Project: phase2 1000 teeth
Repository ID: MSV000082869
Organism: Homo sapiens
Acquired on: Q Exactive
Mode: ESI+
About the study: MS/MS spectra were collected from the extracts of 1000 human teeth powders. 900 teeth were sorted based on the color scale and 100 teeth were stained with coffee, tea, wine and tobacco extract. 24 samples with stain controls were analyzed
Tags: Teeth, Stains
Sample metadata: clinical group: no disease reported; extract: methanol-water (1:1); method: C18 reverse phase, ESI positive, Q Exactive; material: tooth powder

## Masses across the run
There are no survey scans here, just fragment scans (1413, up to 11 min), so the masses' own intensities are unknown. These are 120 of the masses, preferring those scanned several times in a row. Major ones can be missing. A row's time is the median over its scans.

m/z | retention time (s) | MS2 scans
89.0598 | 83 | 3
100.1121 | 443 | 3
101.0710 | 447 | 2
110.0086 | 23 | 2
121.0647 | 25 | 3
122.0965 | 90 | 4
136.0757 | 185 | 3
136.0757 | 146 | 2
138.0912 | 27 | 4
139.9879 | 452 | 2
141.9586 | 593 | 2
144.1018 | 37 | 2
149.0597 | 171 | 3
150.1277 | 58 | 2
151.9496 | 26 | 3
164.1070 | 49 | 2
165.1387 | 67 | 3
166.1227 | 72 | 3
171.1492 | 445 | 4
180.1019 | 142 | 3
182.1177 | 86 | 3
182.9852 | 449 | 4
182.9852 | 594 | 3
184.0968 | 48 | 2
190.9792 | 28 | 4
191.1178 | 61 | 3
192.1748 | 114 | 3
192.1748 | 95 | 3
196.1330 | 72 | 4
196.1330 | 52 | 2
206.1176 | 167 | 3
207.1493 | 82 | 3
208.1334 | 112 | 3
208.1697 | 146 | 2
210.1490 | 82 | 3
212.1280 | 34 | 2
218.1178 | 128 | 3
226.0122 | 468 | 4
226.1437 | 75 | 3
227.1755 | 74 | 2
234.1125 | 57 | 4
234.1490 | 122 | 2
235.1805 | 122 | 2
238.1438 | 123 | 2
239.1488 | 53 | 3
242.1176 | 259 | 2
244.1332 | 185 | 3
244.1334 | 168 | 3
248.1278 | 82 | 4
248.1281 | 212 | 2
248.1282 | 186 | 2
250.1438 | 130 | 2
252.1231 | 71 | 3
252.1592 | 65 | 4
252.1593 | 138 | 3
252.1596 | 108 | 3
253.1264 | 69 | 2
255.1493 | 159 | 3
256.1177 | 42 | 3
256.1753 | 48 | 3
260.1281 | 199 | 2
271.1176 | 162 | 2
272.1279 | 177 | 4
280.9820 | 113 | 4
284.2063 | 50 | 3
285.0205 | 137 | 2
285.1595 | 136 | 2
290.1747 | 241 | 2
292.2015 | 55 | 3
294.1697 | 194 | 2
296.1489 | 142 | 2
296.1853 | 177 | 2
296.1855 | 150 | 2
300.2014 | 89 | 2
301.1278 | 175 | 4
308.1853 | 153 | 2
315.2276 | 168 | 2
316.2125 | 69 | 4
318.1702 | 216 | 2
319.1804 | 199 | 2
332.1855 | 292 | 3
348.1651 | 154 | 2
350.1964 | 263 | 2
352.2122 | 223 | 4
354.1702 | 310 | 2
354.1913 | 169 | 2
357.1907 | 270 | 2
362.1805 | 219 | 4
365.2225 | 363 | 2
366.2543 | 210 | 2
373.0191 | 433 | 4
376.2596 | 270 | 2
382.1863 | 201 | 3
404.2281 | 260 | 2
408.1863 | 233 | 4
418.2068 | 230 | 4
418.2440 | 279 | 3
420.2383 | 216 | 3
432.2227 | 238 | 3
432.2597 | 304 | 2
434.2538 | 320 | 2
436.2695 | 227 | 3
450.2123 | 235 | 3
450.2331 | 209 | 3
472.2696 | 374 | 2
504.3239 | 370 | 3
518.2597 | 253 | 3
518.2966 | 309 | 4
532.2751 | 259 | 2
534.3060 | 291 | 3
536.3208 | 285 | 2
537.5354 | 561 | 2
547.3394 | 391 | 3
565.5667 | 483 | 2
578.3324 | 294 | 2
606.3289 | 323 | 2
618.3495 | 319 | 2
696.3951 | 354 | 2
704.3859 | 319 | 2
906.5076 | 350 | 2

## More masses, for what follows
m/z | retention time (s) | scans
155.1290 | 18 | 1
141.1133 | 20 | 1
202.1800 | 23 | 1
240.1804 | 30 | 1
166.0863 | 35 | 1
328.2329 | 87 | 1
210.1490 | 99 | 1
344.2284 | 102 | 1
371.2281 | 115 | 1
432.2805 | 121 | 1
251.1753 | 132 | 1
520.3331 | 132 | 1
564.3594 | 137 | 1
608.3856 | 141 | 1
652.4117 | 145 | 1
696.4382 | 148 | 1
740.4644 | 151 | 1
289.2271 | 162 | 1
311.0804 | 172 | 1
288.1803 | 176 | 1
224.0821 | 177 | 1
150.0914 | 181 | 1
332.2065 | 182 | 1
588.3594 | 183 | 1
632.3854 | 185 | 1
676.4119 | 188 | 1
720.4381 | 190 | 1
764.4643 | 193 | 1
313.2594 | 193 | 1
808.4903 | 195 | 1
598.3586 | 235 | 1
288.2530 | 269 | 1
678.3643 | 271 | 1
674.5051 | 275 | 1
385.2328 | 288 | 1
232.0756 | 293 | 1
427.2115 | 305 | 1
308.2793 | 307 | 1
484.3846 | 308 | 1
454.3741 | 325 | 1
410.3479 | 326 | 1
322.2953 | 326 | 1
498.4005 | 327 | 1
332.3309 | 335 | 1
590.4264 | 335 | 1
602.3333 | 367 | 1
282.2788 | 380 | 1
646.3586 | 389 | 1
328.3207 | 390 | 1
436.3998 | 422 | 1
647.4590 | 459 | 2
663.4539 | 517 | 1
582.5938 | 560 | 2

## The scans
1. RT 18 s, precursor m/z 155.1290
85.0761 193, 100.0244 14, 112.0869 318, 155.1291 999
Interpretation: Tentatively 1,3,6,8-tetrazatricyclo[4.3.1.13,8]undecane, C1CN2CN3CN1CN(C2)C3 or a related isomer (C7H14N4, [M+H]+).
Structure candidates, most likely first:
- 1,3,6,8-tetrazatricyclo[4.3.1.13,8]undecane, C1CN2CN3CN1CN(C2)C3 as [M+H]+: 39%
- 2-methyl-1,3,5,7-tetrazatricyclo[3.3.1.13,7]decane, CC1N2CN3CN(C2)CN1C3 as [M+H]+: 8%
- 1-methyl-3,5,7-triaza-1-azoniatricyclo[3.3.1.13,7]decane, C[N+]12CN3CN(CN(C3)C1)C2 as [M]+: 5%
- none of these: 48%
Annotated peaks:
- 155.1291: C7H15N4+ precursor
- 112.0869: C5H10N3+ (loss of C2H5N)
- 85.0761: C4H9N2+ (loss of C3H6N2)

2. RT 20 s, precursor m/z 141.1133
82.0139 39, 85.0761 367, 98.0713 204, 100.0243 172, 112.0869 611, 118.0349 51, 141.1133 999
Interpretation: Tentatively Methenamine, C1N2CN3CN1CN(C2)C3 (C6H12N4, [M+H]+).
Structure candidates for C6H12N4 [M+H]+, most likely first:
- Methenamine, C1N2CN3CN1CN(C2)C3: 57%
- 1,3,5,7-tetrazatricyclo[5.1.1.13,5]decane, C1N2CN1CN1CN(C1)C2: 19%
- none of these: 24%
Annotated peaks:
- 141.1133: C6H13N4+ precursor
- 112.0869: C5H10N3+ (loss of CH3N)
- 98.0713: C4H8N3+ (loss of C2H5N)
- 85.0761: C4H9N2+ (loss of C2H4N2)

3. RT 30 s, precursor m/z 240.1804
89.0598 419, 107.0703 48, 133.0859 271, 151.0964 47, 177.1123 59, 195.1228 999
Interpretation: Tentatively 3,6,9,12-Tetraoxatetradecan-1-ol, CCOCCOCCOCCOCCO or a related isomer (C10H22O5, [M+NH4]+).
Structure candidates for C10H22O5 [M+NH4]+, most likely first:
- 3,6,9,12-Tetraoxatetradecan-1-ol, CCOCCOCCOCCOCCO: 42%
- none of these: 58%
Annotated peaks:
- 195.1228: C8H19O5+ (loss of C2H7N)
- 177.1123: C8H17O4+
- 151.0964: C6H15O4+ (loss of C4H11NO)
- 107.0703: C4H11O3+
- 89.0598: C4H9O2+

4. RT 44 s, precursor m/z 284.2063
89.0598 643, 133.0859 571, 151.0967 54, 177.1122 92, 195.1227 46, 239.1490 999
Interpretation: Tentatively 3,6,9,12,15-Pentaoxaheptadecan-1-ol, CCOCCOCCOCCOCCOCCO (C12H26O6, [M+NH4]+).
Structure candidates for C12H26O6 [M+NH4]+, most likely first:
- 3,6,9,12,15-Pentaoxaheptadecan-1-ol, CCOCCOCCOCCOCCOCCO: 55%
- none of these: 45%
Annotated peaks:
- 239.1490: C10H23O6+ (loss of C2H7N)
- 195.1227: C8H19O5+ (loss of C4H11NO)
- 151.0967: C6H15O4+
- 133.0859: C6H13O3+
- 89.0598: C4H9O2+

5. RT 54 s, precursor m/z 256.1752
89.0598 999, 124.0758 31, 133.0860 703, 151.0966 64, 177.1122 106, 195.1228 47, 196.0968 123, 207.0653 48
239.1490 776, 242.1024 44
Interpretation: pentaethylene glycol, OCCOCCOCCOCCOCCO; C10H22O6, [M+NH4]+. No standard was run.
Structure candidates for C10H22O6 [M+NH4]+, most likely first:
- pentaethylene glycol, OCCOCCOCCOCCOCCO: 90%
- none of these: 10%
Annotated peaks:
- 239.1490: C10H23O6+ (loss of NH3)
- 195.1228: C8H19O5+ (loss of C2H7NO)
- 177.1122: C8H17O4+
- 151.0966: C6H15O4+
- 133.0860: C6H13O3+
- 89.0598: C4H9O2+

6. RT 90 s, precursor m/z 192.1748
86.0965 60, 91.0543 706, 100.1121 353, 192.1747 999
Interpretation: Tentatively Benzyl-triethylammonium, CC[N+](CC)(CC)Cc1ccccc1 or a related isomer (C13H22N, [M]+). Likely class: Benzene and substituted derivatives.
Structure candidates for C13H22N [M]+, most likely first:
- Benzyl-triethylammonium, CC[N+](CC)(CC)Cc1ccccc1: 47%
- none of these: 53%
Annotated peaks:
- 192.1747: C13H22N+ precursor
- 100.1121: C6H14N+ (loss of C7H8)
- 91.0543: C7H7+
- 86.0965: C5H12N+

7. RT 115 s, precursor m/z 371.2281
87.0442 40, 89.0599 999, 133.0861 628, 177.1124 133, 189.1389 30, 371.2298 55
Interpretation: Octaethylene glycol, OCCOCCOCCOCCOCCOCCOCCOCCO; C16H34O9, [M+H]+. No standard was run.
Structure candidates for C16H34O9 [M+H]+, most likely first:
- Octaethylene glycol, OCCOCCOCCOCCOCCOCCOCCOCCO: 92%
- none of these: 8%
Annotated peaks:
- 371.2298: C16H35O9+ precursor
- 177.1124: C8H17O4+
- 133.0861: C6H13O3+
- 89.0599: C4H9O2+

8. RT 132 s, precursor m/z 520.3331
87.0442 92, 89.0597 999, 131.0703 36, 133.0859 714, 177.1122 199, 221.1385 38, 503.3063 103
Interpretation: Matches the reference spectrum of undecaethylene glycol. Formula C22H46O12, ion [M+NH4]+, structure OCCOCCOCCOCCOCCOCCOCCOCCOCCOCCOCCO.
Annotated peaks:
- 503.3063: C22H47O12+ (loss of NH3)
- 221.1385: C10H21O5+
- 177.1122: C8H17O4+
- 133.0859: C6H13O3+
- 131.0703: C6H11O3+
- 89.0597: C4H9O2+
- 87.0442: C4H7O2+

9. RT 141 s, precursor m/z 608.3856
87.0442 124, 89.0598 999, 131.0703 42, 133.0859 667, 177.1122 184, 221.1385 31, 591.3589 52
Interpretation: Level 3: C26H54O14 | [M+NH4]+ | HO-PEG13-OH or isomer | OCCOCCOCCOCCOCCOCCOCCOCCOCCOCCOCCOCCOCCO.
Annotated peaks:
- 221.1385: C10H21O5+
- 177.1122: C8H17O4+
- 133.0859: C6H13O3+
- 89.0598: C4H9O2+
- 87.0442: C4H7O2+

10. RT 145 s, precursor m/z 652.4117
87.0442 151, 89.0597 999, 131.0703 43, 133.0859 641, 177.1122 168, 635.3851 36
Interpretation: [M+NH4]+ of C28H58O15. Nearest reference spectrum HO-PEG14-OH, OCCOCCOCCOCCOCCOCCOCCOCCOCCOCCOCCOCCOCCOCCO; the fit is partial, so an isomer is as likely.
Annotated peaks:
- 635.3851: C28H59O15+ (loss of NH3)
- 177.1122: C8H17O4+
- 133.0859: C6H13O3+
- 131.0703: C6H11O3+
- 89.0597: C4H9O2+
- 87.0442: C4H7O2+

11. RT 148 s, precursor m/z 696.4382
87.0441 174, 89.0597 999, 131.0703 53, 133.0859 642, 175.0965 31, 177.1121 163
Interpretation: [M+NH4]+ of C30H62O16, probably HO-PEG15-OH, OCCOCCOCCOCCOCCOCCOCCOCCOCCOCCOCCOCCOCCOCCOCCO.
Structure candidates for C30H62O16 [M+NH4]+, most likely first:
- HO-PEG15-OH, OCCOCCOCCOCCOCCOCCOCCOCCOCCOCCOCCOCCOCCOCCOCCO: 89%
- none of these: 11%
Annotated peaks:
- 177.1121: C8H17O4+
- 133.0859: C6H13O3+
- 131.0703: C6H11O3+
- 89.0597: C4H9O2+
- 87.0441: C4H7O2+

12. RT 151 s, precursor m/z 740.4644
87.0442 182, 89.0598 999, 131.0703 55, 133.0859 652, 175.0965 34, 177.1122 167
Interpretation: [M+NH4]+ of C32H66O17, probably HO-PEG16-OH, OCCOCCOCCOCCOCCOCCOCCOCCOCCOCCOCCOCCOCCOCCOCCOCCO.
Structure candidates for C32H66O17 [M+NH4]+, most likely first:
- HO-PEG16-OH, OCCOCCOCCOCCOCCOCCOCCOCCOCCOCCOCCOCCOCCOCCOCCOCCO: 84%
- none of these: 16%
Annotated peaks:
- 177.1122: C8H17O4+
- 133.0859: C6H13O3+
- 131.0703: C6H11O3+
- 89.0598: C4H9O2+
- 87.0442: C4H7O2+

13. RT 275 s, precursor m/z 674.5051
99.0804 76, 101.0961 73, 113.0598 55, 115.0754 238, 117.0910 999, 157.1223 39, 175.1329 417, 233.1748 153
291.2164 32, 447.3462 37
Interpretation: [M+NH4]+ of C33H68O12, probably PPG (11), CC(O)COC(C)COC(C)COC(C)COC(C)COC(C)COC(C)COC(C)COC(C)COC(C)COC(C)CO.
Structure candidates for C33H68O12 [M+NH4]+, most likely first:
- PPG (11), CC(O)COC(C)COC(C)COC(C)COC(C)COC(C)COC(C)COC(C)COC(C)COC(C)COC(C)CO: 71%
- none of these: 29%
Annotated peaks:
- 233.1748: C12H25O4+
- 175.1329: C9H19O3+
- 117.0910: C6H13O2+
- 115.0754: C6H11O2+
- 113.0598: C6H9O2+
- 101.0961: C6H13O+
- 99.0804: C6H11O+

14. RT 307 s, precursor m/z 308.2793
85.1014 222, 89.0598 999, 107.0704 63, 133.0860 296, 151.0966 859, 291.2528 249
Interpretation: Tentatively 2-[2-(2-decoxyethoxy)ethoxy]ethanol, CCCCCCCCCCOCCOCCOCCO or a related isomer (C16H34O4, [M+NH4]+).
Annotated peaks:
- 291.2528: C16H35O4+ (loss of NH3)
- 151.0966: C6H15O4+
- 107.0704: C4H11O3+
- 85.1014: C6H13+

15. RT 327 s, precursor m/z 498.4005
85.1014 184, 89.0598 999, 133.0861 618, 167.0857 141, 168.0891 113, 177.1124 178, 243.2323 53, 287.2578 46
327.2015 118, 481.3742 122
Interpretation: Tentatively CCCCCCCCCCCOCCOCCOCCOCCOCCOCCOCCO or a related isomer (C25H52O8, [M+NH4]+). Likely class: Organooxygen compounds.
Annotated peaks:
- 481.3742: C25H53O8+ (loss of NH3)
- 327.2015: C14H31O8+
- 243.2323: C15H31O2+
- 177.1124: C8H17O4+
- 167.0857: C13H11+
- 133.0861: C6H13O3+
- 89.0598: C4H9O2+
- 85.1014: C6H13+

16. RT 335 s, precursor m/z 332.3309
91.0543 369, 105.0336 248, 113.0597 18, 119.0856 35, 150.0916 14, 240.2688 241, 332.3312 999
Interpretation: [M]+ of C23H42N: Benzyl-dimethyl-tetradecylammonium, CCCCCCCCCCCCCC[N+](C)(C)Cc1ccccc1, or an isomer much like it.
Annotated peaks:
- 332.3312: C23H42N+ precursor
- 240.2688: C16H34N+ (loss of C7H8)
- 119.0856: C9H11+
- 91.0543: C7H7+

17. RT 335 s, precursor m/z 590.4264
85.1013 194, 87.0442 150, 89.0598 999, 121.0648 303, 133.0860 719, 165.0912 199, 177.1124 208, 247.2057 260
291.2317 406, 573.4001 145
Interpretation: Tentatively CCCCCCCCCc1ccc(OCCOCCOCCOCCOCCOCCOCCOCCO)cc1 or a related isomer (C31H56O9, [M+NH4]+).
Structure candidates for C31H56O9 [M+NH4]+, most likely first:
- CCCCCCCCCc1ccc(OCCOCCOCCOCCOCCOCCOCCOCCO)cc1: 30%
- CCCCCCC(C)(C)c1ccc(OCCOCCOCCOCCOCCOCCOCCOCCO)cc1: 20%
- none of these: 50%
Annotated peaks:
- 573.4001: C31H57O9+ (loss of NH3)
- 291.2317: C19H31O2+
- 247.2057: C17H27O+
- 165.0912: C10H13O2+
- 121.0648: C8H9O+
- 87.0442: C4H7O2+
- 85.1013: C6H13+

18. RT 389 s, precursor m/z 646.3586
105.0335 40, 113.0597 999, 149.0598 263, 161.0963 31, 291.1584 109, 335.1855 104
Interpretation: C35H48O10, [M+NH4]+, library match (level 2). SMILES C=C(C)C(=O)OCCOCCOCCOc1ccc(C(C)(C)c2ccc(OCCOCCOCCOC(=O)C(=C)C)cc2)cc1.
Annotated peaks:
- 335.1855: C19H27O5+
- 291.1584: C17H23O4+
- 161.0963: C11H13O+
- 113.0597: C6H9O2+

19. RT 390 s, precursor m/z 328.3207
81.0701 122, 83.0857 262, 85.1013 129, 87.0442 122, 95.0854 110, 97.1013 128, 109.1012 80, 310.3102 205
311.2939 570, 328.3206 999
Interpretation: Likely NAE 18:0, CCCCCCCCCCCCCCCCCC(=O)NCCO or a close isomer (C20H41NO2, [M+H]+). Likely class: Organonitrogen compounds.
Annotated peaks:
- 328.3206: C20H42NO2+ precursor
- 311.2939: C20H39O2+ (loss of NH3)
- 310.3102: C20H40NO+ (loss of H2O)
- 109.1012: C8H13+
- 97.1013: C7H13+
- 95.0854: C7H11+
- 87.0442: C4H7O2+
- 85.1013: C6H13+
- 83.0857: C6H11+
- 81.0701: C6H9+

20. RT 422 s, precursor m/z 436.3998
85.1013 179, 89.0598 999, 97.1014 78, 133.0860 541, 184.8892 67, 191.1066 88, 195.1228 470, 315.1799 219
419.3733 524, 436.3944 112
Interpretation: Likely 2-[2-[2-(2-hexadecoxyethoxy)ethoxy]ethoxy]ethanol, CCCCCCCCCCCCCCCCOCCOCCOCCOCCO or a close isomer (C24H50O5, [M+NH4]+). Likely class: Organooxygen compounds.
Annotated peaks:
- 419.3733: C24H51O5+ (loss of NH3)
- 195.1228: C8H19O5+
- 97.1014: C7H13+
- 85.1013: C6H13+

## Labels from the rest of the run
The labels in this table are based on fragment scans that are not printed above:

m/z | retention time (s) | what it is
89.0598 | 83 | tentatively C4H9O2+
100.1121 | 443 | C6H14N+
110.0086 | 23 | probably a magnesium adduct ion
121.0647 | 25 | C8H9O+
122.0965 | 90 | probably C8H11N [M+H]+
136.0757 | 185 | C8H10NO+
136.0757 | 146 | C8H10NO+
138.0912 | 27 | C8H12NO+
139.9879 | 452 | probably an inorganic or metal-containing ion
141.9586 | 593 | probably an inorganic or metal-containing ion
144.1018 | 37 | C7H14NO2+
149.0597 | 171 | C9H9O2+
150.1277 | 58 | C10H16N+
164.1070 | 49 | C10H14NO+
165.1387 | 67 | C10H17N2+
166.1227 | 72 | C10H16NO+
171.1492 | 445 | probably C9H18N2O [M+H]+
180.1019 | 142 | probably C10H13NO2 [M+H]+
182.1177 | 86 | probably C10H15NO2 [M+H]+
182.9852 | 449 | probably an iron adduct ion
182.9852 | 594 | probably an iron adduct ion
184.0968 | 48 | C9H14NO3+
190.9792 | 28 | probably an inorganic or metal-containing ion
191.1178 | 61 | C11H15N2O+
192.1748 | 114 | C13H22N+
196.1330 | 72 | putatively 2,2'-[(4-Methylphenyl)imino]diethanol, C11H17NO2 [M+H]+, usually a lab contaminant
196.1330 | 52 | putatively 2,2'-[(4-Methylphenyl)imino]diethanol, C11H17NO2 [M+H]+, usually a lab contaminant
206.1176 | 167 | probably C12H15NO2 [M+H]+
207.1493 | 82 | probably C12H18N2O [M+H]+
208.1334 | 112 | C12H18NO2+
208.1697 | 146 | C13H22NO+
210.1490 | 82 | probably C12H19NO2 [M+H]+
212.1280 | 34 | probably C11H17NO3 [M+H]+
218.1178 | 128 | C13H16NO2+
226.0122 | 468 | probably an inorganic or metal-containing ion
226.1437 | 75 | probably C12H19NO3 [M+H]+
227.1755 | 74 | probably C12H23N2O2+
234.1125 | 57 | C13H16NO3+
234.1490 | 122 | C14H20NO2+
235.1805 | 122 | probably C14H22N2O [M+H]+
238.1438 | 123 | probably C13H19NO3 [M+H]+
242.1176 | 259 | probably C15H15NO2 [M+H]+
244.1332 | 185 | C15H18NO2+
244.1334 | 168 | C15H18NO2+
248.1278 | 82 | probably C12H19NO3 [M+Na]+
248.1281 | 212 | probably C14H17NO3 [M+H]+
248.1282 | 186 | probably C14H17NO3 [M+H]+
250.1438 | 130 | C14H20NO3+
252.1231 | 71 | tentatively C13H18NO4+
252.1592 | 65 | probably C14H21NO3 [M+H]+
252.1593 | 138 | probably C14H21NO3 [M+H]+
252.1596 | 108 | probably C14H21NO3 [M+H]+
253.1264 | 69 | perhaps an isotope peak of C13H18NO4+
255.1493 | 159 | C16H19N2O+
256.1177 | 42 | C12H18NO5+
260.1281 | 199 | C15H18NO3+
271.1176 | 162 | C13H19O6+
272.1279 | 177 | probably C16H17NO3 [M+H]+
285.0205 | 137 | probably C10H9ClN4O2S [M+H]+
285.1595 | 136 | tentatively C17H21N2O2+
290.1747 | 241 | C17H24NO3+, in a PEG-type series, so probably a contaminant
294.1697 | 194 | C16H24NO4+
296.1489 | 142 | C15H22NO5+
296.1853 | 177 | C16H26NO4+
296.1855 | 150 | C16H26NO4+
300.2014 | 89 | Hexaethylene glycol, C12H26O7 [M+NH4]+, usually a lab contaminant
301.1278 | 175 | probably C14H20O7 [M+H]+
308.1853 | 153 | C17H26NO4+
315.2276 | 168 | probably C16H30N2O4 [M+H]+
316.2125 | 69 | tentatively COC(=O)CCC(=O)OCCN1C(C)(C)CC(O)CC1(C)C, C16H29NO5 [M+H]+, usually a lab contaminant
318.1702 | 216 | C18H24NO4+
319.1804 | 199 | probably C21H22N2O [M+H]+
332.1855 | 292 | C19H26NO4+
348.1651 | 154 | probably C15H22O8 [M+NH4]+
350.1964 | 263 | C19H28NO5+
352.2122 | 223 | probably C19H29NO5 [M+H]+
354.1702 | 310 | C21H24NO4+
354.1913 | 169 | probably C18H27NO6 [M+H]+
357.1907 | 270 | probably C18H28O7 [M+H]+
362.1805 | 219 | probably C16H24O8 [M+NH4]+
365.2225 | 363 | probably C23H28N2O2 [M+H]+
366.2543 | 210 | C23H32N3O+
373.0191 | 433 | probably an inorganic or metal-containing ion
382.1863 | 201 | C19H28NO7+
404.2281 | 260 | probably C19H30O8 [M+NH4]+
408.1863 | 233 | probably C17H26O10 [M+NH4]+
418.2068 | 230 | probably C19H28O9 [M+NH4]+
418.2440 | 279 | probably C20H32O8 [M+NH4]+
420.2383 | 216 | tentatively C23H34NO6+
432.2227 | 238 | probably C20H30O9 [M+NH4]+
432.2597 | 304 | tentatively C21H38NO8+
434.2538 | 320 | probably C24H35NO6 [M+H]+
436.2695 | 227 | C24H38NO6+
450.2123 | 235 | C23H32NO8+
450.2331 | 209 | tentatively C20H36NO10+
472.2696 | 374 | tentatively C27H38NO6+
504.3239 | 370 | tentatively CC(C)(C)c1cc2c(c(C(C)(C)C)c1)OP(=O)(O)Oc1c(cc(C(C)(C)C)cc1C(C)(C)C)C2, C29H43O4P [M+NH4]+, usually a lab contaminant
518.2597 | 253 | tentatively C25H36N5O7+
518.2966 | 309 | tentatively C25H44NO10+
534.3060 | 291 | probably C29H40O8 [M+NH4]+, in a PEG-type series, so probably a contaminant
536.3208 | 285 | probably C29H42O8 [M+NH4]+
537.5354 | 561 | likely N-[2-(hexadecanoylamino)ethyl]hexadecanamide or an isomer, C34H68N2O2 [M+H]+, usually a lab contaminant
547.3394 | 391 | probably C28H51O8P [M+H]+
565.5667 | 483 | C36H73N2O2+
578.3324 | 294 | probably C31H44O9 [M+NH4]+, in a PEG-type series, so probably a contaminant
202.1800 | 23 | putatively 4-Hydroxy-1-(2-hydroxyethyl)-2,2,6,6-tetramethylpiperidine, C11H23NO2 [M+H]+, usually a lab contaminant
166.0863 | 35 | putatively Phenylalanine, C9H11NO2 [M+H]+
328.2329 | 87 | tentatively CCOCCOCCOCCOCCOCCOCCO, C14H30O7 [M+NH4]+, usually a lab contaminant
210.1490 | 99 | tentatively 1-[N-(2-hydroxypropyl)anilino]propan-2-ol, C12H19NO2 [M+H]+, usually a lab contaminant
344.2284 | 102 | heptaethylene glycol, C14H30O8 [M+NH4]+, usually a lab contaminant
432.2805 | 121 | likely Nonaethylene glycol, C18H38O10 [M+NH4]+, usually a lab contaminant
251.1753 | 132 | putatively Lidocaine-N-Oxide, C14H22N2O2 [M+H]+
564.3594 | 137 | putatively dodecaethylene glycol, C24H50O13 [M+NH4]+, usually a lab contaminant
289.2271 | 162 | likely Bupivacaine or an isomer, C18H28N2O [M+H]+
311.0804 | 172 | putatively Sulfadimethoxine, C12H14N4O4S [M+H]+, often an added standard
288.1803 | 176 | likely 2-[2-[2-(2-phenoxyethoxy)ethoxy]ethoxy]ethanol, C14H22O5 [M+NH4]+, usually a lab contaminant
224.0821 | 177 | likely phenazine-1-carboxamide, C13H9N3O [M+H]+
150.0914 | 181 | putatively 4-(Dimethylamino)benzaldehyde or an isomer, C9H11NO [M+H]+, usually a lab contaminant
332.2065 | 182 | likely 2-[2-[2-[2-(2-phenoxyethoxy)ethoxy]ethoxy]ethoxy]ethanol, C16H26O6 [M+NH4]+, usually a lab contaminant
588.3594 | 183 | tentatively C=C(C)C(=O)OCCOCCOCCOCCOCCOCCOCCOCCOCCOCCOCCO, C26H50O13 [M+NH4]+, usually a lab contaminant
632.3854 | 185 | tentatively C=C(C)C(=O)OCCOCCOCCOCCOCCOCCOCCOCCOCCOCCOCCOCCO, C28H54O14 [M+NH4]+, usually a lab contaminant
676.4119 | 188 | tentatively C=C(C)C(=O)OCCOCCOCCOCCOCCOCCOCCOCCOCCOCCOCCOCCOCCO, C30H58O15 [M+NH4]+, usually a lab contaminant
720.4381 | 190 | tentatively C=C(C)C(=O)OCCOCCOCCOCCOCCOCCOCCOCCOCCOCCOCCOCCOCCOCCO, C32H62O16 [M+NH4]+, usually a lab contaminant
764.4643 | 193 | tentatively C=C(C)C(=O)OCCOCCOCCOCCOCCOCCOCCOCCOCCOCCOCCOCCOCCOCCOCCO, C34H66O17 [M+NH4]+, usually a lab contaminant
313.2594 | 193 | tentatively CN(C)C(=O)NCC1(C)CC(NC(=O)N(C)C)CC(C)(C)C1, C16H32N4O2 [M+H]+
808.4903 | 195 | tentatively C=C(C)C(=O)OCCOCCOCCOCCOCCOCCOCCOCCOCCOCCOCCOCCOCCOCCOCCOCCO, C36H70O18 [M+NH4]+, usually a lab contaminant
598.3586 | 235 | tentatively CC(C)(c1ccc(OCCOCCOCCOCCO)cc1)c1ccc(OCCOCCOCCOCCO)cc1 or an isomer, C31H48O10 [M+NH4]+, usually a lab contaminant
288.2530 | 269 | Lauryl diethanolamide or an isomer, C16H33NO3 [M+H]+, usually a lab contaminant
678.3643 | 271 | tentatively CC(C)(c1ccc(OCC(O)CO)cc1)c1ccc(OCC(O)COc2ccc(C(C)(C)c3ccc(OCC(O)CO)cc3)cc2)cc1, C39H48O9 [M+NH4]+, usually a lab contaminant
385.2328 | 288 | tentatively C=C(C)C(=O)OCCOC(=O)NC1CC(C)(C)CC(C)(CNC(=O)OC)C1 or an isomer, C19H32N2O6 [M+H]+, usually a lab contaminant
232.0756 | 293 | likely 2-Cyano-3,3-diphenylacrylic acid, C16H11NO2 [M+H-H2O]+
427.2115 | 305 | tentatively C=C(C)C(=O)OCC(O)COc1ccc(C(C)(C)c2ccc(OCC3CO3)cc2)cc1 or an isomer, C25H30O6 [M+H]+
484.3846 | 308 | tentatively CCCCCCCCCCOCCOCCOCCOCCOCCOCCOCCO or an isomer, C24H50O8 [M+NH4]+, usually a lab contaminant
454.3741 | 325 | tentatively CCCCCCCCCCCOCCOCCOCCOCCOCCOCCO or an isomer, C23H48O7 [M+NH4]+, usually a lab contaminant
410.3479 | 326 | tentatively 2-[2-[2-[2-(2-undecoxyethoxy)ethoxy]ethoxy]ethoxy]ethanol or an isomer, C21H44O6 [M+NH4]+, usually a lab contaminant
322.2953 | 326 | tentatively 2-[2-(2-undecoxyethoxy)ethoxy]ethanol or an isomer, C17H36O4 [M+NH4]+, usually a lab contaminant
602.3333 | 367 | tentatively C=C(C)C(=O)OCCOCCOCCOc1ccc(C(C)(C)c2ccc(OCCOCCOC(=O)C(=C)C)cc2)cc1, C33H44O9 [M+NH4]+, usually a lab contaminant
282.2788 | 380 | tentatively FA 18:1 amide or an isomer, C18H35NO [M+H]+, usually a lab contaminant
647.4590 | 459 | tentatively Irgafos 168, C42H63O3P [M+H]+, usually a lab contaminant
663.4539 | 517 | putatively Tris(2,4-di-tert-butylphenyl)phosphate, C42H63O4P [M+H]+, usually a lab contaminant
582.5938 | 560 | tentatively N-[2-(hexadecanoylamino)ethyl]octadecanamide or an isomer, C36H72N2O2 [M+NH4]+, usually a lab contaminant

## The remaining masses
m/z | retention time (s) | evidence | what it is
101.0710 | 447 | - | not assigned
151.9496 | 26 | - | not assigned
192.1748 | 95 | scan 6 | tentatively Benzyl-triethylammonium or an isomer, C13H22N [M]+, usually a lab contaminant
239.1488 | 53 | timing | probably [M+H]+ of the molecule that gives 256.1753 (pentaethylene glycol), usually a lab contaminant
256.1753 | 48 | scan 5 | pentaethylene glycol, C10H22O6 [M+NH4]+, usually a lab contaminant
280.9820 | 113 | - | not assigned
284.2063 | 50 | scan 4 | tentatively 3,6,9,12,15-Pentaoxaheptadecan-1-ol, C12H26O6 [M+NH4]+, usually a lab contaminant
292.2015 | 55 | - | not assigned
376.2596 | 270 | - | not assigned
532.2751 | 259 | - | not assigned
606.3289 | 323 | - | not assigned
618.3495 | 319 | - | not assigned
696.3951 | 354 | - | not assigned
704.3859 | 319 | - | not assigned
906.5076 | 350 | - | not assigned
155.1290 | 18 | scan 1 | tentatively 1,3,6,8-tetrazatricyclo[4.3.1.13,8]undecane or an isomer, C7H14N4 [M+H]+, usually a lab contaminant
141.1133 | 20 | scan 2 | tentatively Methenamine, C6H12N4 [M+H]+, usually a lab contaminant
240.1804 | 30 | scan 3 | tentatively 3,6,9,12-Tetraoxatetradecan-1-ol or an isomer, C10H22O5 [M+NH4]+, usually a lab contaminant
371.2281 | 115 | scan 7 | Octaethylene glycol, C16H34O9 [M+H]+, usually a lab contaminant
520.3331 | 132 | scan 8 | putatively undecaethylene glycol, C22H46O12 [M+NH4]+, usually a lab contaminant
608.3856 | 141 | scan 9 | tentatively HO-PEG13-OH or an isomer, C26H54O14 [M+NH4]+, usually a lab contaminant
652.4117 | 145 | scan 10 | tentatively HO-PEG14-OH or an isomer, C28H58O15 [M+NH4]+, usually a lab contaminant
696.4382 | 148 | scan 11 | likely HO-PEG15-OH, C30H62O16 [M+NH4]+, usually a lab contaminant
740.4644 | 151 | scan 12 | likely HO-PEG16-OH, C32H66O17 [M+NH4]+, usually a lab contaminant
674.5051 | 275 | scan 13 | likely PPG (11), C33H68O12 [M+NH4]+, usually a lab contaminant
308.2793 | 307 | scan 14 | tentatively 2-[2-(2-decoxyethoxy)ethoxy]ethanol or an isomer, C16H34O4 [M+NH4]+, usually a lab contaminant
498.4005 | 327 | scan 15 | tentatively CCCCCCCCCCCOCCOCCOCCOCCOCCOCCOCCO or an isomer, C25H52O8 [M+NH4]+, usually a lab contaminant
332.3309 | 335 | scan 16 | Benzyl-dimethyl-tetradecylammonium or an isomer, C23H42N [M]+, usually a lab contaminant
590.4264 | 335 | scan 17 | tentatively CCCCCCCCCc1ccc(OCCOCCOCCOCCOCCOCCOCCOCCO)cc1 or an isomer, C31H56O9 [M+NH4]+, usually a lab contaminant
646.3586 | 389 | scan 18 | putatively C=C(C)C(=O)OCCOCCOCCOc1ccc(C(C)(C)c2ccc(OCCOCCOCCOC(=O)C(=C)C)cc2)cc1, C35H48O10 [M+NH4]+
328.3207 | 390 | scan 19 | likely NAE 18:0 or an isomer, C20H41NO2 [M+H]+
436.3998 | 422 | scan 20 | likely 2-[2-[2-(2-hexadecoxyethoxy)ethoxy]ethoxy]ethanol or an isomer, C24H50O5 [M+NH4]+, usually a lab contaminant

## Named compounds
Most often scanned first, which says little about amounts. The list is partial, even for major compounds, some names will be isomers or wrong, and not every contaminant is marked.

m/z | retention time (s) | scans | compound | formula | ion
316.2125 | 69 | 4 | tentatively COC(=O)CCC(=O)OCCN1C(C)(C)CC(O)CC1(C)C, usually a lab contaminant | C16H29NO5 | [M+H]+
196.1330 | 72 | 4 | putatively 2,2'-[(4-Methylphenyl)imino]diethanol, usually a lab contaminant | C11H17NO2 | [M+H]+
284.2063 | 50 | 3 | tentatively 3,6,9,12,15-Pentaoxaheptadecan-1-ol, usually a lab contaminant | C12H26O6 | [M+NH4]+
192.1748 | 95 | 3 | tentatively Benzyl-triethylammonium or an isomer, usually a lab contaminant | C13H22N | [M]+
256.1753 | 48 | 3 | pentaethylene glycol, usually a lab contaminant | C10H22O6 | [M+NH4]+
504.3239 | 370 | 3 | tentatively CC(C)(C)c1cc2c(c(C(C)(C)C)c1)OP(=O)(O)Oc1c(cc(C(C)(C)C)cc1C(C)(C)C)C2, usually a lab contaminant | C29H43O4P | [M+NH4]+
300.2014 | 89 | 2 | Hexaethylene glycol, usually a lab contaminant | C12H26O7 | [M+NH4]+
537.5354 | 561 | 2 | likely N-[2-(hexadecanoylamino)ethyl]hexadecanamide or an isomer, usually a lab contaminant | C34H68N2O2 | [M+H]+
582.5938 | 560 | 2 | tentatively N-[2-(hexadecanoylamino)ethyl]octadecanamide or an isomer, usually a lab contaminant | C36H72N2O2 | [M+NH4]+
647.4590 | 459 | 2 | tentatively Irgafos 168, usually a lab contaminant | C42H63O3P | [M+H]+
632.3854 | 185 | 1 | tentatively C=C(C)C(=O)OCCOCCOCCOCCOCCOCCOCCOCCOCCOCCOCCOCCO, usually a lab contaminant | C28H54O14 | [M+NH4]+
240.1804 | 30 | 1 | tentatively 3,6,9,12-Tetraoxatetradecan-1-ol or an isomer, usually a lab contaminant | C10H22O5 | [M+NH4]+
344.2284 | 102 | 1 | heptaethylene glycol, usually a lab contaminant | C14H30O8 | [M+NH4]+
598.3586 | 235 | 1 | tentatively CC(C)(c1ccc(OCCOCCOCCOCCO)cc1)c1ccc(OCCOCCOCCOCCO)cc1 or an isomer, usually a lab contaminant | C31H48O10 | [M+NH4]+
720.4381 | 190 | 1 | tentatively C=C(C)C(=O)OCCOCCOCCOCCOCCOCCOCCOCCOCCOCCOCCOCCOCCOCCO, usually a lab contaminant | C32H62O16 | [M+NH4]+
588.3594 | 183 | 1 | tentatively C=C(C)C(=O)OCCOCCOCCOCCOCCOCCOCCOCCOCCOCCOCCO, usually a lab contaminant | C26H50O13 | [M+NH4]+
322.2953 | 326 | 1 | tentatively 2-[2-(2-undecoxyethoxy)ethoxy]ethanol or an isomer, usually a lab contaminant | C17H36O4 | [M+NH4]+
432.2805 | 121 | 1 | likely Nonaethylene glycol, usually a lab contaminant | C18H38O10 | [M+NH4]+
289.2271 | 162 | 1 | likely Bupivacaine or an isomer | C18H28N2O | [M+H]+
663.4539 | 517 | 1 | putatively Tris(2,4-di-tert-butylphenyl)phosphate, usually a lab contaminant | C42H63O4P | [M+H]+
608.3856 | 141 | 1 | tentatively HO-PEG13-OH or an isomer, usually a lab contaminant | C26H54O14 | [M+NH4]+
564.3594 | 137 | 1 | putatively dodecaethylene glycol, usually a lab contaminant | C24H50O13 | [M+NH4]+
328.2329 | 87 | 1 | tentatively CCOCCOCCOCCOCCOCCOCCO, usually a lab contaminant | C14H30O7 | [M+NH4]+
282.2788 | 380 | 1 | tentatively FA 18:1 amide or an isomer, usually a lab contaminant | C18H35NO | [M+H]+
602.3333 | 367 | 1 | tentatively C=C(C)C(=O)OCCOCCOCCOc1ccc(C(C)(C)c2ccc(OCCOCCOC(=O)C(=C)C)cc2)cc1, usually a lab contaminant | C33H44O9 | [M+NH4]+
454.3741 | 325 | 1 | tentatively CCCCCCCCCCCOCCOCCOCCOCCOCCOCCO or an isomer, usually a lab contaminant | C23H48O7 | [M+NH4]+
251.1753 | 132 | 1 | putatively Lidocaine-N-Oxide | C14H22N2O2 | [M+H]+
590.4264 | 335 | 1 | tentatively CCCCCCCCCc1ccc(OCCOCCOCCOCCOCCOCCOCCOCCO)cc1 or an isomer, usually a lab contaminant | C31H56O9 | [M+NH4]+
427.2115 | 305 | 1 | tentatively C=C(C)C(=O)OCC(O)COc1ccc(C(C)(C)c2ccc(OCC3CO3)cc2)cc1 or an isomer | C25H30O6 | [M+H]+
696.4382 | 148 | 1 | likely HO-PEG15-OH, usually a lab contaminant | C30H62O16 | [M+NH4]+
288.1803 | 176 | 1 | likely 2-[2-[2-(2-phenoxyethoxy)ethoxy]ethoxy]ethanol, usually a lab contaminant | C14H22O5 | [M+NH4]+
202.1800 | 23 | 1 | putatively 4-Hydroxy-1-(2-hydroxyethyl)-2,2,6,6-tetramethylpiperidine, usually a lab contaminant | C11H23NO2 | [M+H]+
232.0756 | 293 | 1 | likely 2-Cyano-3,3-diphenylacrylic acid | C16H11NO2 | [M+H-H2O]+
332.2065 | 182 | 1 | likely 2-[2-[2-[2-(2-phenoxyethoxy)ethoxy]ethoxy]ethoxy]ethanol, usually a lab contaminant | C16H26O6 | [M+NH4]+
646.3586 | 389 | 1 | putatively C=C(C)C(=O)OCCOCCOCCOc1ccc(C(C)(C)c2ccc(OCCOCCOCCOC(=O)C(=C)C)cc2)cc1 | C35H48O10 | [M+NH4]+
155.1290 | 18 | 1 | tentatively 1,3,6,8-tetrazatricyclo[4.3.1.13,8]undecane or an isomer, usually a lab contaminant | C7H14N4 | [M+H]+
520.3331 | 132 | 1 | putatively undecaethylene glycol, usually a lab contaminant | C22H46O12 | [M+NH4]+
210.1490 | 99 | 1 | tentatively 1-[N-(2-hydroxypropyl)anilino]propan-2-ol, usually a lab contaminant | C12H19NO2 | [M+H]+
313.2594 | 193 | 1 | tentatively CN(C)C(=O)NCC1(C)CC(NC(=O)N(C)C)CC(C)(C)C1 | C16H32N4O2 | [M+H]+
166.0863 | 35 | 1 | putatively Phenylalanine | C9H11NO2 | [M+H]+
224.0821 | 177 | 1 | likely phenazine-1-carboxamide | C13H9N3O | [M+H]+
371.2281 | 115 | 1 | Octaethylene glycol, usually a lab contaminant | C16H34O9 | [M+H]+
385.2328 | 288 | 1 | tentatively C=C(C)C(=O)OCCOC(=O)NC1CC(C)(C)CC(C)(CNC(=O)OC)C1 or an isomer, usually a lab contaminant | C19H32N2O6 | [M+H]+
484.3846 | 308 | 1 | tentatively CCCCCCCCCCOCCOCCOCCOCCOCCOCCOCCO or an isomer, usually a lab contaminant | C24H50O8 | [M+NH4]+
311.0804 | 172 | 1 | putatively Sulfadimethoxine, often an added standard | C12H14N4O4S | [M+H]+
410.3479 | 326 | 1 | tentatively 2-[2-[2-[2-(2-undecoxyethoxy)ethoxy]ethoxy]ethoxy]ethanol or an isomer, usually a lab contaminant | C21H44O6 | [M+NH4]+
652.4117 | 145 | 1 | tentatively HO-PEG14-OH or an isomer, usually a lab contaminant | C28H58O15 | [M+NH4]+
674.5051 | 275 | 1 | likely PPG (11), usually a lab contaminant | C33H68O12 | [M+NH4]+
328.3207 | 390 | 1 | likely NAE 18:0 or an isomer | C20H41NO2 | [M+H]+
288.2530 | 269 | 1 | Lauryl diethanolamide or an isomer, usually a lab contaminant | C16H33NO3 | [M+H]+
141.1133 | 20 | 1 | tentatively Methenamine, usually a lab contaminant | C6H12N4 | [M+H]+
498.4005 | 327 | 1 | tentatively CCCCCCCCCCCOCCOCCOCCOCCOCCOCCOCCO or an isomer, usually a lab contaminant | C25H52O8 | [M+NH4]+
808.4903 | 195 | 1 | tentatively C=C(C)C(=O)OCCOCCOCCOCCOCCOCCOCCOCCOCCOCCOCCOCCOCCOCCOCCOCCO, usually a lab contaminant | C36H70O18 | [M+NH4]+
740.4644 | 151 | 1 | likely HO-PEG16-OH, usually a lab contaminant | C32H66O17 | [M+NH4]+
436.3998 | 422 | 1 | likely 2-[2-[2-(2-hexadecoxyethoxy)ethoxy]ethoxy]ethanol or an isomer, usually a lab contaminant | C24H50O5 | [M+NH4]+
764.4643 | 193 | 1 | tentatively C=C(C)C(=O)OCCOCCOCCOCCOCCOCCOCCOCCOCCOCCOCCOCCOCCOCCOCCO, usually a lab contaminant | C34H66O17 | [M+NH4]+
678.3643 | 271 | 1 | tentatively CC(C)(c1ccc(OCC(O)CO)cc1)c1ccc(OCC(O)COc2ccc(C(C)(C)c3ccc(OCC(O)CO)cc3)cc2)cc1, usually a lab contaminant | C39H48O9 | [M+NH4]+
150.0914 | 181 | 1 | putatively 4-(Dimethylamino)benzaldehyde or an isomer, usually a lab contaminant | C9H11NO | [M+H]+
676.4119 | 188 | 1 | tentatively C=C(C)C(=O)OCCOCCOCCOCCOCCOCCOCCOCCOCCOCCOCCOCCOCCO, usually a lab contaminant | C30H58O15 | [M+NH4]+
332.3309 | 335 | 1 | Benzyl-dimethyl-tetradecylammonium or an isomer, usually a lab contaminant | C23H42N | [M]+
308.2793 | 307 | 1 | tentatively 2-[2-(2-decoxyethoxy)ethoxy]ethanol or an isomer, usually a lab contaminant | C16H34O4 | [M+NH4]+